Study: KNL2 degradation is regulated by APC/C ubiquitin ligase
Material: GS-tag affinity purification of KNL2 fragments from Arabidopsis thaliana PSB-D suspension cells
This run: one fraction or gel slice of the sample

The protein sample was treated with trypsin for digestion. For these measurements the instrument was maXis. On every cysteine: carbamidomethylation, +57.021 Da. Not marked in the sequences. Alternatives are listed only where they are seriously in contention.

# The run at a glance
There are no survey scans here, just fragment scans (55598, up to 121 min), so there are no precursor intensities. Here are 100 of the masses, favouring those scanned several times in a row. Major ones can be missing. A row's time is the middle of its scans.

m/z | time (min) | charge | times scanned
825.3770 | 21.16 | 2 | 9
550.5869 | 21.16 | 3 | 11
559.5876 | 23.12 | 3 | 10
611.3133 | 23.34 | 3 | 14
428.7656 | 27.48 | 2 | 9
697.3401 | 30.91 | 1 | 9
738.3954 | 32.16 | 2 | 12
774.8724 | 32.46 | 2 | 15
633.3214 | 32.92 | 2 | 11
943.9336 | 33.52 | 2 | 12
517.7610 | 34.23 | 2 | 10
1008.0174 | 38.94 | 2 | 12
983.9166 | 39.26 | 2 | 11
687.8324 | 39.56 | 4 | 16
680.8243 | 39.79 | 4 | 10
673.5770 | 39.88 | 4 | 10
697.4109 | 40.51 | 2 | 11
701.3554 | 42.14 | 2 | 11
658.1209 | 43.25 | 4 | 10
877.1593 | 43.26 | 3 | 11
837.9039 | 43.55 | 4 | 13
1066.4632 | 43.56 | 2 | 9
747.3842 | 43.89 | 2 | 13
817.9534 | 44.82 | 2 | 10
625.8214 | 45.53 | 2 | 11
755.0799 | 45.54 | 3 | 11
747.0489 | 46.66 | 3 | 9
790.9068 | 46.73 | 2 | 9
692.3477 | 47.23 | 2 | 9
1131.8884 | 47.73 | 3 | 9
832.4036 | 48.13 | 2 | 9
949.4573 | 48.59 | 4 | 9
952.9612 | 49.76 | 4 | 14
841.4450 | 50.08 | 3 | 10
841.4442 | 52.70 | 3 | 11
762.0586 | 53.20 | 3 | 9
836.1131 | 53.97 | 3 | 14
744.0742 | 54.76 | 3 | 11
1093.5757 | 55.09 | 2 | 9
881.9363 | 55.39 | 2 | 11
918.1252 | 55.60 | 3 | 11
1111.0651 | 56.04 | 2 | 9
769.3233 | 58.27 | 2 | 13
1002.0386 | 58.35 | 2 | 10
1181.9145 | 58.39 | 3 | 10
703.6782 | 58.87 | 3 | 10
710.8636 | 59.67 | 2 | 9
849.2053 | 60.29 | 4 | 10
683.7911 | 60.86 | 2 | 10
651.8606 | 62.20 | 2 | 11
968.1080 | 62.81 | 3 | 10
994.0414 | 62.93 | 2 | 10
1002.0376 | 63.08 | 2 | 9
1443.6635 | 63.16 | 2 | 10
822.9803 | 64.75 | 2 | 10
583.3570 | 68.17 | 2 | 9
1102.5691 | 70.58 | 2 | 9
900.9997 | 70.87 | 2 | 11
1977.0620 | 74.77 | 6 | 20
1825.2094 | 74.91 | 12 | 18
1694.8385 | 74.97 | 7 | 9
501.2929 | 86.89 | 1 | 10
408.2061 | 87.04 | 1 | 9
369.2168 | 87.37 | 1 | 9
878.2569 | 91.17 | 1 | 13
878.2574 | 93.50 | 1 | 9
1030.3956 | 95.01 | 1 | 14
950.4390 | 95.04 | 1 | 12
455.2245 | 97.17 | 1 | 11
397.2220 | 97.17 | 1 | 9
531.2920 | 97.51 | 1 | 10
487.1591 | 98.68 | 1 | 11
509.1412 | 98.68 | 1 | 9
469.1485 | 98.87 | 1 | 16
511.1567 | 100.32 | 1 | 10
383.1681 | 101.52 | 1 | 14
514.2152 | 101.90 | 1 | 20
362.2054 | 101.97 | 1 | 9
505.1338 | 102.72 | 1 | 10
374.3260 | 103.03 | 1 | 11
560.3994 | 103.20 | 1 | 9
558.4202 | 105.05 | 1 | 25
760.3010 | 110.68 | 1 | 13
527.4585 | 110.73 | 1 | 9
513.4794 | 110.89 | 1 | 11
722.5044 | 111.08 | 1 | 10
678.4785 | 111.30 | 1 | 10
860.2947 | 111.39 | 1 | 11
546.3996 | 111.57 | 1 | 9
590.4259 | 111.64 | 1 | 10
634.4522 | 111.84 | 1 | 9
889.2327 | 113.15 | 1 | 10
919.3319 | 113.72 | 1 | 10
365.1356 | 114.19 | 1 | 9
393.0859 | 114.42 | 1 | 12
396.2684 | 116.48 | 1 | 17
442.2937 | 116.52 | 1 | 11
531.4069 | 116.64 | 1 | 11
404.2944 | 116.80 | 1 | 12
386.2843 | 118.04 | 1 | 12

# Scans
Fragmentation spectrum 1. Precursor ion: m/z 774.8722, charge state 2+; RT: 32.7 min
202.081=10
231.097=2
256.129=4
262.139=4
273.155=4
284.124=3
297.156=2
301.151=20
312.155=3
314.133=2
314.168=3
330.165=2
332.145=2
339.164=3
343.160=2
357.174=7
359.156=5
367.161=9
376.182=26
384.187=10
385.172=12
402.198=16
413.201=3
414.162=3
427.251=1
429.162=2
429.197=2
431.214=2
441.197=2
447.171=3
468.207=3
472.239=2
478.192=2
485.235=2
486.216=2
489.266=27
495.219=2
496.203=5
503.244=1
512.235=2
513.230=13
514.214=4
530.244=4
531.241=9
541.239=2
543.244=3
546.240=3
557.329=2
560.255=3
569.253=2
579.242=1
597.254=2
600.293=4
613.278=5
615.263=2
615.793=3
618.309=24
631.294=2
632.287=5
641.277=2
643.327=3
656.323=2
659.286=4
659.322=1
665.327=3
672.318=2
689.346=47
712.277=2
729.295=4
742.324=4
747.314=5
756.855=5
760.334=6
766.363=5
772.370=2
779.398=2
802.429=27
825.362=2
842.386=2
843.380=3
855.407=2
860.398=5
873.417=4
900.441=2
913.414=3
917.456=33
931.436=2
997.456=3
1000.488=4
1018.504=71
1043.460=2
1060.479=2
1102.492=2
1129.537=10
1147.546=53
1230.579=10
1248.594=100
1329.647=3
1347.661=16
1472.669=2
Leading candidate: SNVTETDIAEINDK (confidence 99%)
From: Kinetochore-associated protein KNL-2 homolog (KNL2, F4KCE9)
Peak labels: 1248.594 (y11), 1018.504 (y9), 1147.546 (y10), 689.346 (y6), 917.456 (y8), 489.266 (y4), 802.429 (y7), 376.182 (y3), 618.309 (y5), 301.151 (b3), 1347.661 (y12), 402.198 (b4), 513.230 (b5-H2O), 385.172 (b4-NH3), 1230.579 (y11-H2O), 384.187 (b4-H2O), 1129.537 (y10-H2O), 202.081 (b2), 531.241 (b5), 357.174 (internal EIN), 359.156 (y3-NH3), 766.363 (p-NH3(2+)), 747.314 (b7), 860.398 (b8), 632.287 (b6), 600.293 (y5-H2O), 1000.488 (y9-H2O), 514.214 (b5-NH3), 273.155 (a3), 262.139 (y2), 339.164 (internal EIN-H2O), 447.171 (internal TETD), 615.793 (y11-H2O(2+)), 843.380 (b8-NH3), 665.327 (y12-H2O(2+)), 312.155 (internal VTE-H2O), 1329.647 (y12-H2O), 284.124 (b3-NH3), 314.168 (internal IAE), 343.160 (internal IND), 429.197 (internal DIAE), 615.263 (b6-NH3), 472.239 (y4-NH3), 330.165 (internal VTE), 231.097 (internal TE), 332.145 (internal TET), 931.436 (b9), 431.214 (internal VTET), 842.386 (b8-H2O), 672.318 (y6-NH3), 1060.479 (b10), 1043.460 (b10-NH3), 314.133 (internal TET-H2O), 503.244 (a5), 427.251 (internal IAEI)

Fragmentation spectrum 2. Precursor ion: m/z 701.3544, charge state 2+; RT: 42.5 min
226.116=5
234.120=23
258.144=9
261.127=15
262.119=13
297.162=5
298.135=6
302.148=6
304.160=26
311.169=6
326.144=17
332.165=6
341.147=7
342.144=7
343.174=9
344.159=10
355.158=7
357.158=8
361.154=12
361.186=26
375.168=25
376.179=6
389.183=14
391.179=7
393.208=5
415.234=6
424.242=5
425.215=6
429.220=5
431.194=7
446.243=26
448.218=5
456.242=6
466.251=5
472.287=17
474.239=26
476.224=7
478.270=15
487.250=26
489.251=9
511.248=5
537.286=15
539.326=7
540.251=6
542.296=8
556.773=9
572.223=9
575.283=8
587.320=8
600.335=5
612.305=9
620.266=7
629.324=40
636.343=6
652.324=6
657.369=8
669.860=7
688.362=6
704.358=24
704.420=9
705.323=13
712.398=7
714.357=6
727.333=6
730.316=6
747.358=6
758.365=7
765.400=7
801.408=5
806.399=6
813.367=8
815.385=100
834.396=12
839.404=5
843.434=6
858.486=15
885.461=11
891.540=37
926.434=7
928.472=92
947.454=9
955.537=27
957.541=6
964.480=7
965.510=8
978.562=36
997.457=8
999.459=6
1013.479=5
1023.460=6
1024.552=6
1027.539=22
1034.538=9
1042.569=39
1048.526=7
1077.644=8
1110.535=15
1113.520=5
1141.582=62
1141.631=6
Leading candidate: IM[Oxidation]NVLGEPIDER (confidence 99%)
From: ATP synthase subunit beta-1, mitochondrial (At5g08670, P83483) (or a close relative)
Peak labels: 815.385 (y7), 928.472 (y8), 1141.582 (y10), 629.324 (y5), 446.243 (a4), 474.239 (b4), 304.160 (y2), 375.168 (b3), 1027.539 (y9), 261.127 (b2), 361.154 (internal M[Oxidation]NV), 965.510 (b9-H2O), 587.320 (b5), 357.158 (b3-H2O), 758.365 (y6), 311.169 (b3-CH4SO)

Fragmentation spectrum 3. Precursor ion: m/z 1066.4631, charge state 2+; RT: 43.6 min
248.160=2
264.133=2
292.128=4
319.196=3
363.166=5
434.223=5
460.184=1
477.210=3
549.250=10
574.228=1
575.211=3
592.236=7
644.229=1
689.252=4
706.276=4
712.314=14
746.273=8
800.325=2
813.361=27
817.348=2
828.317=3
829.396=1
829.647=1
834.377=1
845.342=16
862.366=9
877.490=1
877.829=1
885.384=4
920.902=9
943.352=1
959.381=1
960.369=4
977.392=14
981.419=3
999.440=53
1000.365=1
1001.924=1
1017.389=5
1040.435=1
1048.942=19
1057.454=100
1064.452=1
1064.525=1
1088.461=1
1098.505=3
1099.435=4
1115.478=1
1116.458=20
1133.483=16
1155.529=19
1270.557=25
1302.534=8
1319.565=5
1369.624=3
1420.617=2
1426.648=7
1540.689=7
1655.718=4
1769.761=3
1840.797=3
Leading candidate: QYANDNGVDGVWTYDDATK (confidence 99%)
From: Immunoglobulin G-binding protein G (spg, P06654, Streptococcus sp.), a common contaminant
Peak labels: 1057.454 (p-H2O(2+)), 999.440 (y8), 813.361 (y7), 1270.557 (y11), 1116.458 (b11-NH3), 1155.529 (y10), 845.342 (b8-NH3), 1133.483 (b11), 977.392 (b9), 712.314 (y6), 549.250 (y5), 920.902 (y17(2+)), 862.366 (b8), 746.273 (b7-NH3), 1302.534 (b12-NH3), 1426.648 (y13), 592.236 (b5), 1540.689 (y14), 434.223 (y4), 1017.389 (b10-NH3), 1319.565 (b12), 363.166 (b3), 689.252 (b6-NH3), 960.369 (b9-NH3), 292.128 (b2), 885.384 (y16(2+)), 706.276 (b6), 1655.718 (y15), 575.211 (b5-NH3), 1369.624 (y12), 1098.505 (y9), 1840.797 (y17), 319.196 (y3), 1769.761 (y16), 477.210 (b4), 264.133 (a2), 1420.617 (b13), 248.160 (y2), 460.184 (b4-NH3), 1115.478 (b11-H2O), 574.228 (b5-H2O), 959.381 (b9-H2O), 834.377 (a8)

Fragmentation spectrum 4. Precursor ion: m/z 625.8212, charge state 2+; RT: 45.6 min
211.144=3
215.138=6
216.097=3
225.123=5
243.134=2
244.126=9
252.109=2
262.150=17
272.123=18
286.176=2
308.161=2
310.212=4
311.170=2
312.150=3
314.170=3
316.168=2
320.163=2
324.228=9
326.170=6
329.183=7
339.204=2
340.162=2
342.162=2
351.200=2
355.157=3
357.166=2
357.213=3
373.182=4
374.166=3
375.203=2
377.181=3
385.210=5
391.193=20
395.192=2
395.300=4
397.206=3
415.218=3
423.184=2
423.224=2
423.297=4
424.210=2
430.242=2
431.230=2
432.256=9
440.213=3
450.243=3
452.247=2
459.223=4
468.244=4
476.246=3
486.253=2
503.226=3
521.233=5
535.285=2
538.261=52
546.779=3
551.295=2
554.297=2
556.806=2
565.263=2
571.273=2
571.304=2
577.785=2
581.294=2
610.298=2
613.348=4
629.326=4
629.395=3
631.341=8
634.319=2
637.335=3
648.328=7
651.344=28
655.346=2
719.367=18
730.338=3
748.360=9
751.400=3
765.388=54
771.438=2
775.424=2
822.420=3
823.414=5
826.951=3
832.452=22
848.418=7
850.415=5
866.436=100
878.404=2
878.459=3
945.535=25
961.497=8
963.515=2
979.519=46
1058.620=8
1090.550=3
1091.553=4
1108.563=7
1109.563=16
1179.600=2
Leading candidate: AAELTNLFESR (confidence 99%)
From: ATP synthase subunit alpha, mitochondrial (ATPA, P92549)
Peak labels: 866.436 (y7), 765.388 (y6), 538.261 (y4), 979.519 (y8), 651.344 (y5), 391.193 (y3), 272.123 (b3), 262.150 (y2), 244.126 (a3), 748.360 (y6-NH3), 961.497 (y8-H2O), 329.183 (internal LTN), 848.418 (y7-H2O), 1108.563 (y9), 215.138 (internal LT), 225.123 (internal EL-H2O), 385.210 (b4), 521.233 (y4-NH3), 373.182 (y3-H2O), 468.244 (b5-H2O), 1091.553 (y9-H2O isotope), 314.170 (internal AEL), 415.218 (internal AELT), 216.097 (internal TN), 357.213 (a4), 1090.550 (y9-H2O), 374.166 (y3-NH3), 476.246 (internal TNLF), 311.170 (internal LTN-H2O), 634.319 (y5-NH3), 243.134 (internal EL), 375.203 (internal NLF), 486.253 (b5), 581.294 (y10-H2O(2+)), 1179.600 (y10)

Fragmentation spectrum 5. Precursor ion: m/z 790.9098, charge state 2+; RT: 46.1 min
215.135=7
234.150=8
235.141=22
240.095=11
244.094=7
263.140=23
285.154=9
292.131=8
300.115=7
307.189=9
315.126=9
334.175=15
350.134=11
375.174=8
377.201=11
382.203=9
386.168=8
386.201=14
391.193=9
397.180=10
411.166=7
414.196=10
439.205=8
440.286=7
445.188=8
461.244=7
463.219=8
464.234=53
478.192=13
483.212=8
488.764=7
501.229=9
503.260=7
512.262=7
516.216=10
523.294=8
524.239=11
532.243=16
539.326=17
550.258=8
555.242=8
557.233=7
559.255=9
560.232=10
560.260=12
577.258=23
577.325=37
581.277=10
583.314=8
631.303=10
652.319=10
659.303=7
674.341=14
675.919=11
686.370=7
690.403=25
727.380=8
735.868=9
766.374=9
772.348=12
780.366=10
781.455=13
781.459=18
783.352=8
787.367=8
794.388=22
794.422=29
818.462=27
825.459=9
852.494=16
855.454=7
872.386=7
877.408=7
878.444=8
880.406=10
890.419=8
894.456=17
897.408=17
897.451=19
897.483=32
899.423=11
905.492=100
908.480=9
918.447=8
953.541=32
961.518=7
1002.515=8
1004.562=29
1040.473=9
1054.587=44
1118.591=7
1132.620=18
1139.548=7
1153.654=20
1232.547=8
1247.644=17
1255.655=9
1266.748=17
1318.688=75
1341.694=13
Leading candidate: VYADQVSQLLSTEK (confidence 99%)
From: Alpha-taxilin-like protein (At5g50840, F4KAG0)
Peak labels: 905.492 (y8), 1318.688 (y12), 464.234 (y4), 577.325 (y5), 1004.562 (y9), 818.462 (y7), 690.403 (y6), 263.140 (b2), 577.258 (b5), 235.141 (a2), 1132.620 (y10), 1247.644 (y11), 334.175 (b3), 478.192 (internal YADQ), 350.134 (internal YAD), 377.201 (y3), 414.196 (internal ADQV), 560.232 (b5-NH3), 559.255 (b5-H2O), 659.303 (b6-NH3)

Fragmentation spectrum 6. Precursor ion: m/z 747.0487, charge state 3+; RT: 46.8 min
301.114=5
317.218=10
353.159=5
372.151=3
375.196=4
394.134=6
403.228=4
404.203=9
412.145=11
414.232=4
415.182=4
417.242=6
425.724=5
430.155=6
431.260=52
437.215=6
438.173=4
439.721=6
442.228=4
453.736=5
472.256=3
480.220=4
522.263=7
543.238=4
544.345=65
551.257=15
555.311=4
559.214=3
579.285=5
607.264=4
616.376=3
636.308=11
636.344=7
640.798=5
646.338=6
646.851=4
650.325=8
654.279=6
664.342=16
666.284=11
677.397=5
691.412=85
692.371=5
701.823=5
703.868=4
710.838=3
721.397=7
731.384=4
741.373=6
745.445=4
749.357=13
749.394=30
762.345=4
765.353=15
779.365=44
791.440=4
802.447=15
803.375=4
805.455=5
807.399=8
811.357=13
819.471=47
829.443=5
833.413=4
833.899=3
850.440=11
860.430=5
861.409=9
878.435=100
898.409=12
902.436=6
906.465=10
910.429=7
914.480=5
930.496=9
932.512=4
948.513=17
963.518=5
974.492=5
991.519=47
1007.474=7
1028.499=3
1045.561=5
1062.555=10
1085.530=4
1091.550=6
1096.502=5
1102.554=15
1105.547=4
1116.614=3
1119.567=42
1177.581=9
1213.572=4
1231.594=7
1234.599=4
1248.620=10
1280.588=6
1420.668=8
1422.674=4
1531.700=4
Leading candidate: DVEHNAADVIIDAGGTWKVTK (confidence 50%); or DVEHNAADVIIADGGTWKVTK (confidence 10%)
Two adjacent residues could be the other way round.
From: E4 SUMO-protein ligase PIAL2 (PIAL2, F4JYG0), if the peptide is right
Peak labels for the leading candidate: 819.471 (y7), 802.447 (y7-NH3), 666.284 (b6), 1062.555 (y10), 930.496 (y9-NH3), 1177.581 (b11), 1420.668 (b14), 741.373 (p-NH3(3+)), 710.838 (b14(2+))

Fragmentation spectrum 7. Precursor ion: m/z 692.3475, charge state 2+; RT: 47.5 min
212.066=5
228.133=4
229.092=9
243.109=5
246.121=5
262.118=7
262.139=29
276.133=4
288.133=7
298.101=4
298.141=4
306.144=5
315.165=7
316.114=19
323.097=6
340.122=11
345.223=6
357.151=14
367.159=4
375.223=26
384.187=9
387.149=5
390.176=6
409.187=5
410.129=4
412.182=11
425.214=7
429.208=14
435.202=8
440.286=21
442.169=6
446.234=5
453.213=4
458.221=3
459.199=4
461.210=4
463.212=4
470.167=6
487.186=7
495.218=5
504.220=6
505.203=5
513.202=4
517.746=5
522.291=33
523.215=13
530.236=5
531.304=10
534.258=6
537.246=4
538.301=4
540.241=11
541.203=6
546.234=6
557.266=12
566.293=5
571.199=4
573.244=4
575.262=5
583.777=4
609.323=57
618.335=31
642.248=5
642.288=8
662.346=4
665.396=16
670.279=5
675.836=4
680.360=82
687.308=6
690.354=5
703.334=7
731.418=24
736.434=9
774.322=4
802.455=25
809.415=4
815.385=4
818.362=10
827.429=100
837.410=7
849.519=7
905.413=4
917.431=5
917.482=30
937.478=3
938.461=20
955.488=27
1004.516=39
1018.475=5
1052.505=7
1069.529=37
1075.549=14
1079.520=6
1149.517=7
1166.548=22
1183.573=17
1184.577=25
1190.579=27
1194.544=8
Leading candidate: SLNNQFASFIDK (confidence 99%)
From: Keratin, type II cytoskeletal 1 (KRT1, P04264, Homo sapiens) (or a close relative), a common contaminant
Peak labels: 827.429 (y7), 680.360 (y6), 609.323 (y5), 1069.529 (y9), 522.291 (y4), 262.139 (y2), 955.488 (y8), 375.223 (y3), 1184.577 (y10 isotope), 1166.548 (y10-NH3), 938.461 (y8-NH3), 1183.573 (y10), 357.151 (internal NNQ), 429.208 (b4), 557.266 (b5), 540.241 (b5-NH3), 412.182 (b4-NH3), 229.092 (internal NN), 1052.505 (y9-NH3), 315.165 (b3), 288.133 (internal FAS-H2O), 504.220 (internal NNQF), 390.176 (internal NQF), 687.308 (b6-NH3), 306.144 (internal FAS), 243.109 (internal NQ), 228.133 (internal LN), 809.415 (y7-H2O), 583.777 (y10-NH3(2+)), 662.346 (y6-H2O), 453.213 (internal FASF), 461.210 (internal NQFA), 276.133 (internal QF), 298.141 (b3-NH3), 937.478 (y8-H2O)

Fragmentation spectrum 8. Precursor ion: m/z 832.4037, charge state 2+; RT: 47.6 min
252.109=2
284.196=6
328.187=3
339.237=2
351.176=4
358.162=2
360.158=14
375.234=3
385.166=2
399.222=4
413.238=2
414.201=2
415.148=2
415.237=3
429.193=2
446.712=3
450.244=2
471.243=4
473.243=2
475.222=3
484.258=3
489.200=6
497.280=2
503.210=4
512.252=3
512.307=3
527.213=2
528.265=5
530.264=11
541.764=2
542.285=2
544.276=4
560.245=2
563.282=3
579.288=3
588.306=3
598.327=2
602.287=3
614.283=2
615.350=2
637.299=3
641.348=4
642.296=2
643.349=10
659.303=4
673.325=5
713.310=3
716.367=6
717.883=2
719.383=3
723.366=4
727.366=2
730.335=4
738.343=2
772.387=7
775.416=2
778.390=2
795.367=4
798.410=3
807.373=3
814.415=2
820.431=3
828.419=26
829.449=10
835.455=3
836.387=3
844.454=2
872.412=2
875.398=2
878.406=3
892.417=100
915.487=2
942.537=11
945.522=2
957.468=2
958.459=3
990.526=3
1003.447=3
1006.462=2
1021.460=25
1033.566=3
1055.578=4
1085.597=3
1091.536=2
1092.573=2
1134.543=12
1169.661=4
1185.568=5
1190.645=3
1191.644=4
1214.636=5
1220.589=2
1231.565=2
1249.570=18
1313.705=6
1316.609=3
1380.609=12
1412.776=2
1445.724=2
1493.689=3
Leading candidate: AVLMDLEPGTM[Oxidation]DSLR (confidence 50%); or AVLMDLEPGTM[Oxidation]DSIR (confidence 50%)
Leucine and isoleucine cannot be told apart here.
From: Tubulin beta-3 chain (TUBB3, Q9ASR0) (or a close relative)
Peak labels for the leading candidate: 892.417 (y8), 828.419 (y8-CH4SO), 1021.460 (y9), 1249.570 (y11), 360.158 (internal LMD), 1134.543 (y10), 1380.609 (y12), 530.264 (b5), 643.349 (b6), 772.387 (b7), 284.196 (b3), 489.200 (internal MDLE), 1185.568 (y11-CH4SO), 795.367 (y7), 375.234 (y3), 512.252 (b5-H2O), 1316.609 (y12-CH4SO), 1003.447 (y9-H2O), 637.299 (y5), 446.712 (y8(2+)), 1493.689 (y13), 415.237 (b4), 358.162 (internal DLE), 615.350 (a6), 473.243 (internal LMDL), 738.343 (y6), 1231.565 (y11-H2O), 875.398 (y8-NH3), 957.468 (y9-CH4SO)

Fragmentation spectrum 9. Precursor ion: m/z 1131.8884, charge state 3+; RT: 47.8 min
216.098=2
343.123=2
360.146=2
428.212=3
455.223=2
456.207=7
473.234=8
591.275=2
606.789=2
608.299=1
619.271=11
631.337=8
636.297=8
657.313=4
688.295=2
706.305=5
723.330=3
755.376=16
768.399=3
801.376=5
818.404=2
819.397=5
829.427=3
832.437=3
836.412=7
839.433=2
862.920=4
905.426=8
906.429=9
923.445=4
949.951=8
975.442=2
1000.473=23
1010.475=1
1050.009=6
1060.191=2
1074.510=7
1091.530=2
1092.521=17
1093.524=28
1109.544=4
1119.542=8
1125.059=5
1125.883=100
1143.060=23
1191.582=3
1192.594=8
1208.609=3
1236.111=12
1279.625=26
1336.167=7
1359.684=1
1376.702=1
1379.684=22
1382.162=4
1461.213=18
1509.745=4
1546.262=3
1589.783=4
Leading candidate: QSSGLYSLSSVVSVTSSSQPVTCNVAHPATNTK (confidence 99%)
Peak labels: 1125.883 (p-H2O(3+)), 1093.524 (y21(2+)), 1279.625 (y25(2+)), 1143.060 (y22(2+)), 1000.473 (y19(2+)), 1379.684 (y27(2+)), 1461.213 (y28(2+)), 1092.521 (b11-NH3), 755.376 (y14(2+)), 1236.111 (y24(2+)), 619.271 (b6-NH3), 906.429 (y17(2+)), 1192.594 (y23(2+)), 949.951 (y18(2+)), 631.337 (y6), 905.426 (b9-H2O), 473.234 (b5), 636.297 (b6), 836.412 (b8), 1336.167 (y26(2+)), 456.207 (b5-NH3), 1050.009 (y20(2+)), 706.305 (b7-NH3), 819.397 (y15(2+)), 1109.544 (b11), 657.313 (y12(2+)), 1382.162 (b27(2+)), 923.445 (b9), 862.920 (y16(2+)), 1589.783 (y31(2+)), 1509.745 (y14), 1546.262 (y30(2+)), 1208.609 (b12), 723.330 (b7), 1191.582 (b12-NH3), 768.399 (y7), 1091.530 (b11-H2O), 606.789 (y11(2+)), 839.433 (y8), 455.223 (b5-H2O), 1060.191 (y31(3+)), 360.146 (b4), 818.404 (b8-H2O), 216.098 (b2), 343.123 (b4-NH3), 608.299 (a6), 1376.702 (b14-H2O), 1010.475 (b10)

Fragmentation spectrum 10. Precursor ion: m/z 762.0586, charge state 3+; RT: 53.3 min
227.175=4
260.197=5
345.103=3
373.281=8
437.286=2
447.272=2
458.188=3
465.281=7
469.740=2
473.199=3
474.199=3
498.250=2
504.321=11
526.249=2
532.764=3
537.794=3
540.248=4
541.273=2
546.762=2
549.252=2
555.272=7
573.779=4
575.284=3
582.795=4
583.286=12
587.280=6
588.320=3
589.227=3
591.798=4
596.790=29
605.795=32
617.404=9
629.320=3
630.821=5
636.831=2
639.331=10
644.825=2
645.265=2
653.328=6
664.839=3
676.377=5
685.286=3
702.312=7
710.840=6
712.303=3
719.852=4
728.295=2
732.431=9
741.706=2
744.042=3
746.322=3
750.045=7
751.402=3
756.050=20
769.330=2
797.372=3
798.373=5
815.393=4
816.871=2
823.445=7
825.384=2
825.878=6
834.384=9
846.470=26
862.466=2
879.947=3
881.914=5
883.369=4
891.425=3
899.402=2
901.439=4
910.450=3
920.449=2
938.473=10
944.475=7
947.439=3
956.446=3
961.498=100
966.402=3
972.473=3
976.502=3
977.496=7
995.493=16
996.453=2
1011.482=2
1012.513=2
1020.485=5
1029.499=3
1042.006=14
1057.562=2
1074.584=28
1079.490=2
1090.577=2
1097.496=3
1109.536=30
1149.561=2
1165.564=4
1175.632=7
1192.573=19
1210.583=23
Leading candidate: IITHPNFN[Deamidated]GNTLDNDIMLIK (confidence 99%)
From: Trypsin (P00761, Sus scrofa), a common contaminant
Peak labels: 961.498 (y8), 605.795 (b11(2+)), 1109.536 (b10), 596.790 (b11-H2O(2+)), 1074.584 (y9), 846.470 (y7), 1210.583 (b11), 756.050 (p-H2O(3+)), 1192.573 (b11-H2O), 995.493 (b9), 504.321 (y4), 938.473 (b8), 617.404 (y5), 834.384 (b15(2+)), 732.431 (y6), 373.281 (y3), 823.445 (b7), 555.272 (b10(2+)), 465.281 (b4), 1175.632 (y10), 944.475 (y8-NH3), 710.840 (b13-H2O(2+)), 825.878 (b15-NH3(2+)), 653.328 (b12-H2O(2+)), 260.197 (y2), 881.914 (b16-H2O(2+)), 676.377 (b6), 719.852 (b13(2+)), 901.439 (y16-H2O(2+)), 227.175 (b2), 458.188 (internal LDND), 947.439 (b17-H2O(2+)), 956.446 (b17(2+)), 474.199 (internal PNFN[Deamidated]), 537.794 (y9(2+)), 1029.499 (y18(2+)), 588.320 (y10(2+)), 910.450 (y16(2+)), 345.103 (internal DND), 469.740 (b8(2+)), 1057.562 (y9-NH3), 447.272 (b4-H2O), 437.286 (a4), 498.250 (b9(2+)), 636.831 (y11-NH3(2+)), 546.762 (b10-NH3(2+)), 645.265 (internal PNFN[Deamidated]GN), 825.384 (b15-H2O(2+))

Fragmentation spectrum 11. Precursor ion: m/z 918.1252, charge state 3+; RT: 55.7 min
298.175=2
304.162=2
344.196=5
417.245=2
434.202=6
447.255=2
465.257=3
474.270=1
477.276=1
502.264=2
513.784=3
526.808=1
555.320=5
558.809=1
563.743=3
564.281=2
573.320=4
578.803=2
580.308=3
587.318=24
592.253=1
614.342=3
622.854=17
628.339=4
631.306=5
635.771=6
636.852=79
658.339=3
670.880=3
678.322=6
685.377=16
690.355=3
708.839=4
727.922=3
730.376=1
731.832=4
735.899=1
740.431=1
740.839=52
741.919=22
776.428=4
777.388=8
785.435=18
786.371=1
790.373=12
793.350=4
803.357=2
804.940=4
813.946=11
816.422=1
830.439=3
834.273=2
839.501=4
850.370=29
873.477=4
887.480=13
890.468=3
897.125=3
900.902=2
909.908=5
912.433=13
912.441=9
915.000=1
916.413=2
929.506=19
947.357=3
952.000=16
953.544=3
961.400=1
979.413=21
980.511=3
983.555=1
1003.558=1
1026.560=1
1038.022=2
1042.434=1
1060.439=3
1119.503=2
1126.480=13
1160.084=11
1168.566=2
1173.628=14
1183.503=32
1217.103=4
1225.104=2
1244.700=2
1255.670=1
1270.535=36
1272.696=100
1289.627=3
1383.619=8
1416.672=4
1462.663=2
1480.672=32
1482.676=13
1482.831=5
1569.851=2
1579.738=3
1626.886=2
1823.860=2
Leading candidate: VGYNPDK[Trimethyl]IPFVPISGFEGDNM[Oxidation]IER (confidence 85%)
From: Elongation factor 1-alpha 1 (A1, P0DH99)
Peak labels: 1272.696 (b11), 636.852 (b11(2+)), 740.839 (y13(2+)), 1270.535 (y11), 1480.672 (y13), 1183.503 (y10), 850.370 (y7), 587.318 (b10(2+)), 741.919 (b13(2+)), 979.413 (y8), 929.506 (b8), 785.435 (b14(2+)), 952.000 (b17(2+)), 685.377 (b12(2+)), 1173.628 (b10), 1126.480 (y9), 887.480 (b16(2+)), 912.433 (y16(2+)), 790.373 (y14(2+)), 1160.084 (y20(2+)), 813.946 (b15(2+)), 912.441 (p-NH3(3+)), 1383.619 (y12), 635.771 (y11(2+)), 678.322 (y5), 434.202 (b4), 344.196 (internal PFV), 1482.831 (b13), 631.306 (internal PISGFE), 628.339 (b11-NH3(2+)), 793.350 (y6), 708.839 (y13-CH4SO(2+)), 1217.103 (y21(2+)), 731.832 (y13-H2O(2+)), 1416.672 (y13-CH4SO), 804.940 (b15-H2O(2+)), 776.428 (b14-H2O(2+)), 465.257 (b8(2+)), 980.511 (b18(2+)), 513.784 (b9(2+)), 1579.738 (y14), 1289.627 (b23(2+)), 563.743 (y9(2+)), 502.264 (internal PISGF), 1168.566 (b21(2+)), 1462.663 (y13-H2O), 1225.104 (b22(2+)), 1244.700 (a11), 1038.022 (b19(2+)), 1569.851 (b14), 417.245 (y3), 304.162 (y2), 1823.860 (y16), 298.175 (internal PIS), 1119.503 (y10-CH4SO), 1626.886 (b15), 564.281 (y4), 578.803 (b10-NH3(2+)), 786.371 (y7-CH4SO), 816.422 (b7), 1026.560 (b9), 592.253 (y10(2+)), 961.400 (y8-H2O), 740.431 (internal PDK[Trimethyl]IPF), 1255.670 (b11-NH3)

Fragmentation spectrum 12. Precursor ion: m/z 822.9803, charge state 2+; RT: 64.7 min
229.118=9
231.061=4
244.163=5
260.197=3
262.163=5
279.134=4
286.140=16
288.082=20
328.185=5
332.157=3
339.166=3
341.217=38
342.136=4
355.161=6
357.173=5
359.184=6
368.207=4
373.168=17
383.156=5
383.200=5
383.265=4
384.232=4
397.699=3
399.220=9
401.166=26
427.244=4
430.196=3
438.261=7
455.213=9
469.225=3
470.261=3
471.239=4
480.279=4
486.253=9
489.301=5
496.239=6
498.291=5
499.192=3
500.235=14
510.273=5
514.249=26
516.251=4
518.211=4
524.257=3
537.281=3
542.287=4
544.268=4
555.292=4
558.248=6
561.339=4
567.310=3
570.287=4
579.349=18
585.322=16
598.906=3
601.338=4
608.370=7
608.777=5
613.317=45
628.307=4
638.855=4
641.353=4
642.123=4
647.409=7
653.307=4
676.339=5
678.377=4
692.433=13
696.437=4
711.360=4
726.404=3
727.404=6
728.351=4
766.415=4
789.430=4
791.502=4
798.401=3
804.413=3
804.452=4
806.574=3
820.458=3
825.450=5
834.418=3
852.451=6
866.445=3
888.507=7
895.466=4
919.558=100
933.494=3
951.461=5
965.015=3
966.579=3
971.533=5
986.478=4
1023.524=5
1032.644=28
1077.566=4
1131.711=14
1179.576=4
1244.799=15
Leading candidate: DDGILVIPTLPAVPPK (confidence 99%)
From: Outer envelope protein 64, chloroplastic (OEP64, Q9LVH5)
Peak labels: 919.558 (y9), 613.317 (b6), 341.217 (y3), 1032.644 (y10), 401.166 (b4), 514.249 (b5), 288.082 (b3), 579.349 (internal PTLPAV), 373.168 (a4), 585.322 (a6), 286.140 (internal DGI), 1244.799 (y12), 1131.711 (y11), 399.220 (internal DGIL), 486.253 (a5), 608.370 (y6), 496.239 (b5-H2O), 244.163 (y2), 383.156 (b4-H2O), 383.265 (internal GILV), 480.279 (internal PTLPA), 231.061 (b2), 726.404 (b7)

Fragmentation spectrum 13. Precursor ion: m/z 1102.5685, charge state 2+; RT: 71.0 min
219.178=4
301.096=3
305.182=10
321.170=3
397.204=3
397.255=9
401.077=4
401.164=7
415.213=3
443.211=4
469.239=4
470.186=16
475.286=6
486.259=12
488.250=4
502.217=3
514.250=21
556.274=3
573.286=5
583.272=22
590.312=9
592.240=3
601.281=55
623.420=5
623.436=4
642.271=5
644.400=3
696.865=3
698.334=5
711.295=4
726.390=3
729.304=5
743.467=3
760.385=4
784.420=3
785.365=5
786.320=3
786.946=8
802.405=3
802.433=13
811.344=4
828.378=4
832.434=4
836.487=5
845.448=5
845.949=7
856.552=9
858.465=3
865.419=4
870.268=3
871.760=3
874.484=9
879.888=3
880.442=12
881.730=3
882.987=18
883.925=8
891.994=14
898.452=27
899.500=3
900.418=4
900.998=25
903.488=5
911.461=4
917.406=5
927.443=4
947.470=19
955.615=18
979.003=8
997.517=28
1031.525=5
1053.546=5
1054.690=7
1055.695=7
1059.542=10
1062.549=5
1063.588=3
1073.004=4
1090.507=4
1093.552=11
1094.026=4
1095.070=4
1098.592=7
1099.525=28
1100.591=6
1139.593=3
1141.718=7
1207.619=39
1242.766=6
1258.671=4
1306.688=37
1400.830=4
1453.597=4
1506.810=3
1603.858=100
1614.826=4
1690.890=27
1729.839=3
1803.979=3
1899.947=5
Leading candidate: VADDLSPSIVFIDEIDAVGTK (confidence 99%)
From: 26S proteasome regulatory subunit 4 homolog A (RPT2A, Q9SZD4) (or a close relative)
Peak labels: 1603.858 (y15), 601.281 (b6), 1207.619 (y11), 1306.688 (y12), 997.517 (b10), 898.452 (b9), 1690.890 (y16), 583.272 (b6-H2O), 514.250 (b5), 947.470 (y9), 802.433 (y15(2+)), 880.442 (b9-H2O), 486.259 (a5), 1093.552 (p-H2O(2+)), 305.182 (y3), 590.312 (y6), 845.949 (y16(2+)), 401.164 (b4), 475.286 (y5), 1899.947 (b18), 573.286 (y6-NH3), 698.334 (b7), 785.365 (b8), 832.434 (y8), 1614.826 (b15), 1803.979 (y17), 1506.810 (y14), 1729.839 (b16)

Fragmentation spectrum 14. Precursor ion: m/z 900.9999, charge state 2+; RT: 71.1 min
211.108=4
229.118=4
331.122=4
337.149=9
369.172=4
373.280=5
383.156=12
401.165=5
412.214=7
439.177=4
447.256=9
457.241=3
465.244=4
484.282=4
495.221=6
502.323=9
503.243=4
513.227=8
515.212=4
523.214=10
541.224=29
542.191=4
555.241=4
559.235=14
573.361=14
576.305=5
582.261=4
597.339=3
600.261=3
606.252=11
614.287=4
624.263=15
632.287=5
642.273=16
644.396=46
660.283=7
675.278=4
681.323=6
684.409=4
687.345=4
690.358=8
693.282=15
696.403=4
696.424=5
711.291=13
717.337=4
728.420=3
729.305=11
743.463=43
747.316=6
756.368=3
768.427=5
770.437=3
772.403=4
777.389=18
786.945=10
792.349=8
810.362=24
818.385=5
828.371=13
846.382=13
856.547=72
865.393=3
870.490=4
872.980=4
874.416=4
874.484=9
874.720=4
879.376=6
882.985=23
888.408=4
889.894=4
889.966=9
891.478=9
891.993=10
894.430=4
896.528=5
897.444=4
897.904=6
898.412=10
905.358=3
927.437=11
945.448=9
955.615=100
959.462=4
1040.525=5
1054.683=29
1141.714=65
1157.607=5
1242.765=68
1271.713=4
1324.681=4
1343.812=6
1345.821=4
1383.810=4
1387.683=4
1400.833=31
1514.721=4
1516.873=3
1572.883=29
Leading candidate: EVGDGTTSVVIVAAELLK (confidence 99%)
From: T-complex protein 1 subunit alpha (CCT1, P28769)
Peak labels: 955.615 (y9), 856.547 (y8), 1242.765 (y12), 1141.714 (y11), 644.396 (y6), 743.463 (y7), 1400.833 (y14), 1054.683 (y10), 1572.883 (y16), 541.224 (b6-H2O), 642.273 (b7-H2O), 559.235 (b6), 573.361 (y5), 846.382 (b9), 828.371 (b9-H2O), 383.156 (b4-H2O), 729.305 (b8-H2O), 927.437 (b10-H2O), 891.993 (p-H2O(2+)), 786.945 (y16(2+)), 945.448 (b10), 502.323 (y4), 660.283 (b7), 747.316 (b8), 1343.812 (y13), 818.385 (a9), 401.165 (b4), 632.287 (a7), 373.280 (y3), 1040.525 (b11-H2O), 1157.607 (b12), 331.122 (internal GDGT), 229.118 (b2), 1383.810 (y14-NH3), 211.108 (b2-H2O)

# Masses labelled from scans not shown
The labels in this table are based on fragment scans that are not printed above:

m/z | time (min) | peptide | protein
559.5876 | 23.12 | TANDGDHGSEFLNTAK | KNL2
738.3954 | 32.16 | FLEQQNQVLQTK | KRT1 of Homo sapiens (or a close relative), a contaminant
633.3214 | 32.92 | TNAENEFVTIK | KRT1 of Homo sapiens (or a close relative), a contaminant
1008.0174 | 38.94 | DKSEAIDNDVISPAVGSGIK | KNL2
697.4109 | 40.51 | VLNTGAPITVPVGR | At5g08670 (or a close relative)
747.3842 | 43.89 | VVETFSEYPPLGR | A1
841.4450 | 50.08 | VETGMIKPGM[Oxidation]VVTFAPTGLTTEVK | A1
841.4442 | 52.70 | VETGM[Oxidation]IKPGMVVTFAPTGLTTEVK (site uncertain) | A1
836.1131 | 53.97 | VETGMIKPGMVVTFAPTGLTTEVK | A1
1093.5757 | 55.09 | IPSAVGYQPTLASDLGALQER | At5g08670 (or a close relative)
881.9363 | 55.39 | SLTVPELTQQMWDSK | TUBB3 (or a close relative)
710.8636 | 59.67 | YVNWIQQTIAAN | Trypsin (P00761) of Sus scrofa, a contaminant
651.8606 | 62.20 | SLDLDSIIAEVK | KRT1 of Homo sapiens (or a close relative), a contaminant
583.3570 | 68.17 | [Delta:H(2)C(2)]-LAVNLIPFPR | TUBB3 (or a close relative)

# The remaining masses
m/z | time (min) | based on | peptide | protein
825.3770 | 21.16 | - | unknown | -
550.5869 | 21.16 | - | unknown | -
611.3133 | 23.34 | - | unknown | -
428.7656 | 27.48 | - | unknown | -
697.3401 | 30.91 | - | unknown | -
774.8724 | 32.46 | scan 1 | SNVTETDIAEINDK | KNL2
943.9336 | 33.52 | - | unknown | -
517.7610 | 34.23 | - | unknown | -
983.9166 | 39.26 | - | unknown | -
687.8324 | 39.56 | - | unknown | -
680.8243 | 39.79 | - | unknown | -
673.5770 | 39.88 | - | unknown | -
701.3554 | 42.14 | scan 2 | IM[Oxidation]NVLGEPIDER | At5g08670 (or a close relative)
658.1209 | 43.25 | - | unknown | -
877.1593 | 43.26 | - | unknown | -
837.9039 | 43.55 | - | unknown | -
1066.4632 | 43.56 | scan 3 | QYANDNGVDGVWTYDDATK | spg of Streptococcus sp., a contaminant
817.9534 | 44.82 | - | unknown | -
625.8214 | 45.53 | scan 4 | AAELTNLFESR | ATPA
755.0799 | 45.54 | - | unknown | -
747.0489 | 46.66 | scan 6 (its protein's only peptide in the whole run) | DVEHNAADVIIDAGGTWKVTK (uncertain) | PIAL2, if the peptide is right (rests on one peptide)
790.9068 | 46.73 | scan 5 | VYADQVSQLLSTEK | Alpha-taxilin-like protein (F4KAG0)
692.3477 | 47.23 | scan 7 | SLNNQFASFIDK | KRT1 of Homo sapiens (or a close relative), a contaminant
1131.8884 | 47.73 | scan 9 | QSSGLYSLSSVVSVTSSSQPVTCNVAHPATNTK | -
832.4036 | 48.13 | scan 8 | AVLMDLEPGTM[Oxidation]DSLR (I or L uncertain) | TUBB3 (or a close relative)
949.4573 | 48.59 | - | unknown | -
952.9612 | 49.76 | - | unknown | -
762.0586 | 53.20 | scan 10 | IITHPNFN[Deamidated]GNTLDNDIMLIK | Trypsin (P00761) of Sus scrofa, a contaminant
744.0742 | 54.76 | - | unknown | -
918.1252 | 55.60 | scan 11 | VGYNPDK[Trimethyl]IPFVPISGFEGDNM[Oxidation]IER | A1
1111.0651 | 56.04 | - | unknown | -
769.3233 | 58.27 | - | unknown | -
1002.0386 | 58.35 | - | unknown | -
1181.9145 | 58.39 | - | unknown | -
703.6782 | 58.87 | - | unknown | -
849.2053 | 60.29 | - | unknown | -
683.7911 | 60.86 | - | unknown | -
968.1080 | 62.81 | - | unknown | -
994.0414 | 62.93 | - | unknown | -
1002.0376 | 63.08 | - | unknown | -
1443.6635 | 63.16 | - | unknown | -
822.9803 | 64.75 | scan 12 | DDGILVIPTLPAVPPK | OEP64
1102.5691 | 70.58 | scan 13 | VADDLSPSIVFIDEIDAVGTK | RPT2A (or a close relative)
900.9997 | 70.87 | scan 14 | EVGDGTTSVVIVAAELLK | CCT1
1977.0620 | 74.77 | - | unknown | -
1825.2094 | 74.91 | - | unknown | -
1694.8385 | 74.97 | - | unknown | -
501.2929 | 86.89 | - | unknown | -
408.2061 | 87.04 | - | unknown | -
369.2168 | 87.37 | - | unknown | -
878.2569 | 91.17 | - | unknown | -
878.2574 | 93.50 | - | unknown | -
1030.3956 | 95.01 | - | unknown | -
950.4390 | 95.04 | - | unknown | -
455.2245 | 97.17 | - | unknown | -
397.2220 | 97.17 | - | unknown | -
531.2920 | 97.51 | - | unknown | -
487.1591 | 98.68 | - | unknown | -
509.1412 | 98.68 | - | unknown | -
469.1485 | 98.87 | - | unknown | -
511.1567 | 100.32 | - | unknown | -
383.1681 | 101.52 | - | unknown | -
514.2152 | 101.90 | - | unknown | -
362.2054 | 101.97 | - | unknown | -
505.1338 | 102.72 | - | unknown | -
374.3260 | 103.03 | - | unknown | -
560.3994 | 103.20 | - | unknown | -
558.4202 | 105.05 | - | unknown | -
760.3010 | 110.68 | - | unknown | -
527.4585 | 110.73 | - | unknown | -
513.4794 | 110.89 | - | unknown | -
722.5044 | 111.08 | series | likely a PEG-type polymer or detergent, one of a series with steps of C2H4O | -
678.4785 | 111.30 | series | likely a PEG-type polymer or detergent, one of a series with steps of C2H4O | -
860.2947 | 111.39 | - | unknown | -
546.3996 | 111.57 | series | likely a PEG-type polymer or detergent, one of a series with steps of C2H4O | -
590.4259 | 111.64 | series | likely a PEG-type polymer or detergent, one of a series with steps of C2H4O | -
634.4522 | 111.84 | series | likely a PEG-type polymer or detergent, one of a series with steps of C2H4O | -
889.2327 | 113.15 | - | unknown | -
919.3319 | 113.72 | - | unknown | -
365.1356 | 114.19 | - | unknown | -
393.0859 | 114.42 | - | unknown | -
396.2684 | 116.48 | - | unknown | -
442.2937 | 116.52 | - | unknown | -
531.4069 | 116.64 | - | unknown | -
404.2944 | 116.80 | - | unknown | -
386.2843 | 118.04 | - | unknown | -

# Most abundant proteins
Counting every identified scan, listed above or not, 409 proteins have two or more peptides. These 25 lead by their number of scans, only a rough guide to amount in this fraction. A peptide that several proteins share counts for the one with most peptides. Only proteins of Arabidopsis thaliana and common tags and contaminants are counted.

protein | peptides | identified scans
Trypsin (P00761, Sus scrofa), a common contaminant | 20 | 434
Kinetochore-associated protein KNL-2 homolog (KNL2, F4KCE9) | 43 | 390
Elongation factor 1-alpha 1 (A1, P0DH99) | 32 | 308
ATP synthase subunit beta-1, mitochondrial (At5g08670, P83483) (or a close relative) | 33 | 276
Keratin, type II cytoskeletal 1 (KRT1, P04264, Homo sapiens), a common contaminant | 33 | 237
Keratin, type I cytoskeletal 10 (KRT10, P13645, Homo sapiens), a common contaminant | 41 | 223
Tubulin beta-3 chain (TUBB3, Q9ASR0) | 32 | 210
ATP synthase subunit alpha, mitochondrial (ATPA, P92549) | 25 | 148
Beta-galactosidase (lacZ, P00722, Escherichia coli) | 5 | 133
SART-1 family protein DOT2 (DOT2, Q9LFE0) | 24 | 92
Keratin, type II cytoskeletal 2 epidermal (KRT2, P35908, Homo sapiens), a common contaminant | 23 | 88
26S proteasome regulatory subunit 4 homolog A (RPT2A, Q9SZD4) | 18 | 88
Probable mitochondrial-processing peptidase subunit beta, mitochondrial (MPPbeta, Q42290) | 22 | 78
ATP synthase subunit beta, chloroplastic (atpB, P19366) | 20 | 75
Keratin, type I cytoskeletal 9 (KRT9, P35527, Homo sapiens), a common contaminant | 20 | 75
60S ribosomal export protein NMD3 (AT9943_LOCUS6298, A0A7G2EB84) | 17 | 73
RuvB-like protein 1 (RIN1, Q9FMR9) | 17 | 72
T-complex protein 1 subunit beta (CCT2, Q940P8) | 17 | 72
26S proteasome non-ATPase regulatory subunit 3 homolog A (RPN3A, Q9LNU4) | 17 | 67
Importin subunit alpha-2 (IMPA2, F4JL11) | 20 | 63
DEAD-box ATP-dependent RNA helicase 53, mitochondrial (RH53, Q9LUW5) | 18 | 60
Cytochrome P450 - like protein (CYP706A2, O49652) | 17 | 59
External alternative NAD(P)H-ubiquinone oxidoreductase B4, mitochondrial (NDB4, Q9SKT7) | 21 | 57
Amidophosphoribosyltransferase 1, chloroplastic (ASE1, Q9SI61) | 15 | 57
T-complex protein 1 subunit alpha (CCT1, P28769) | 13 | 57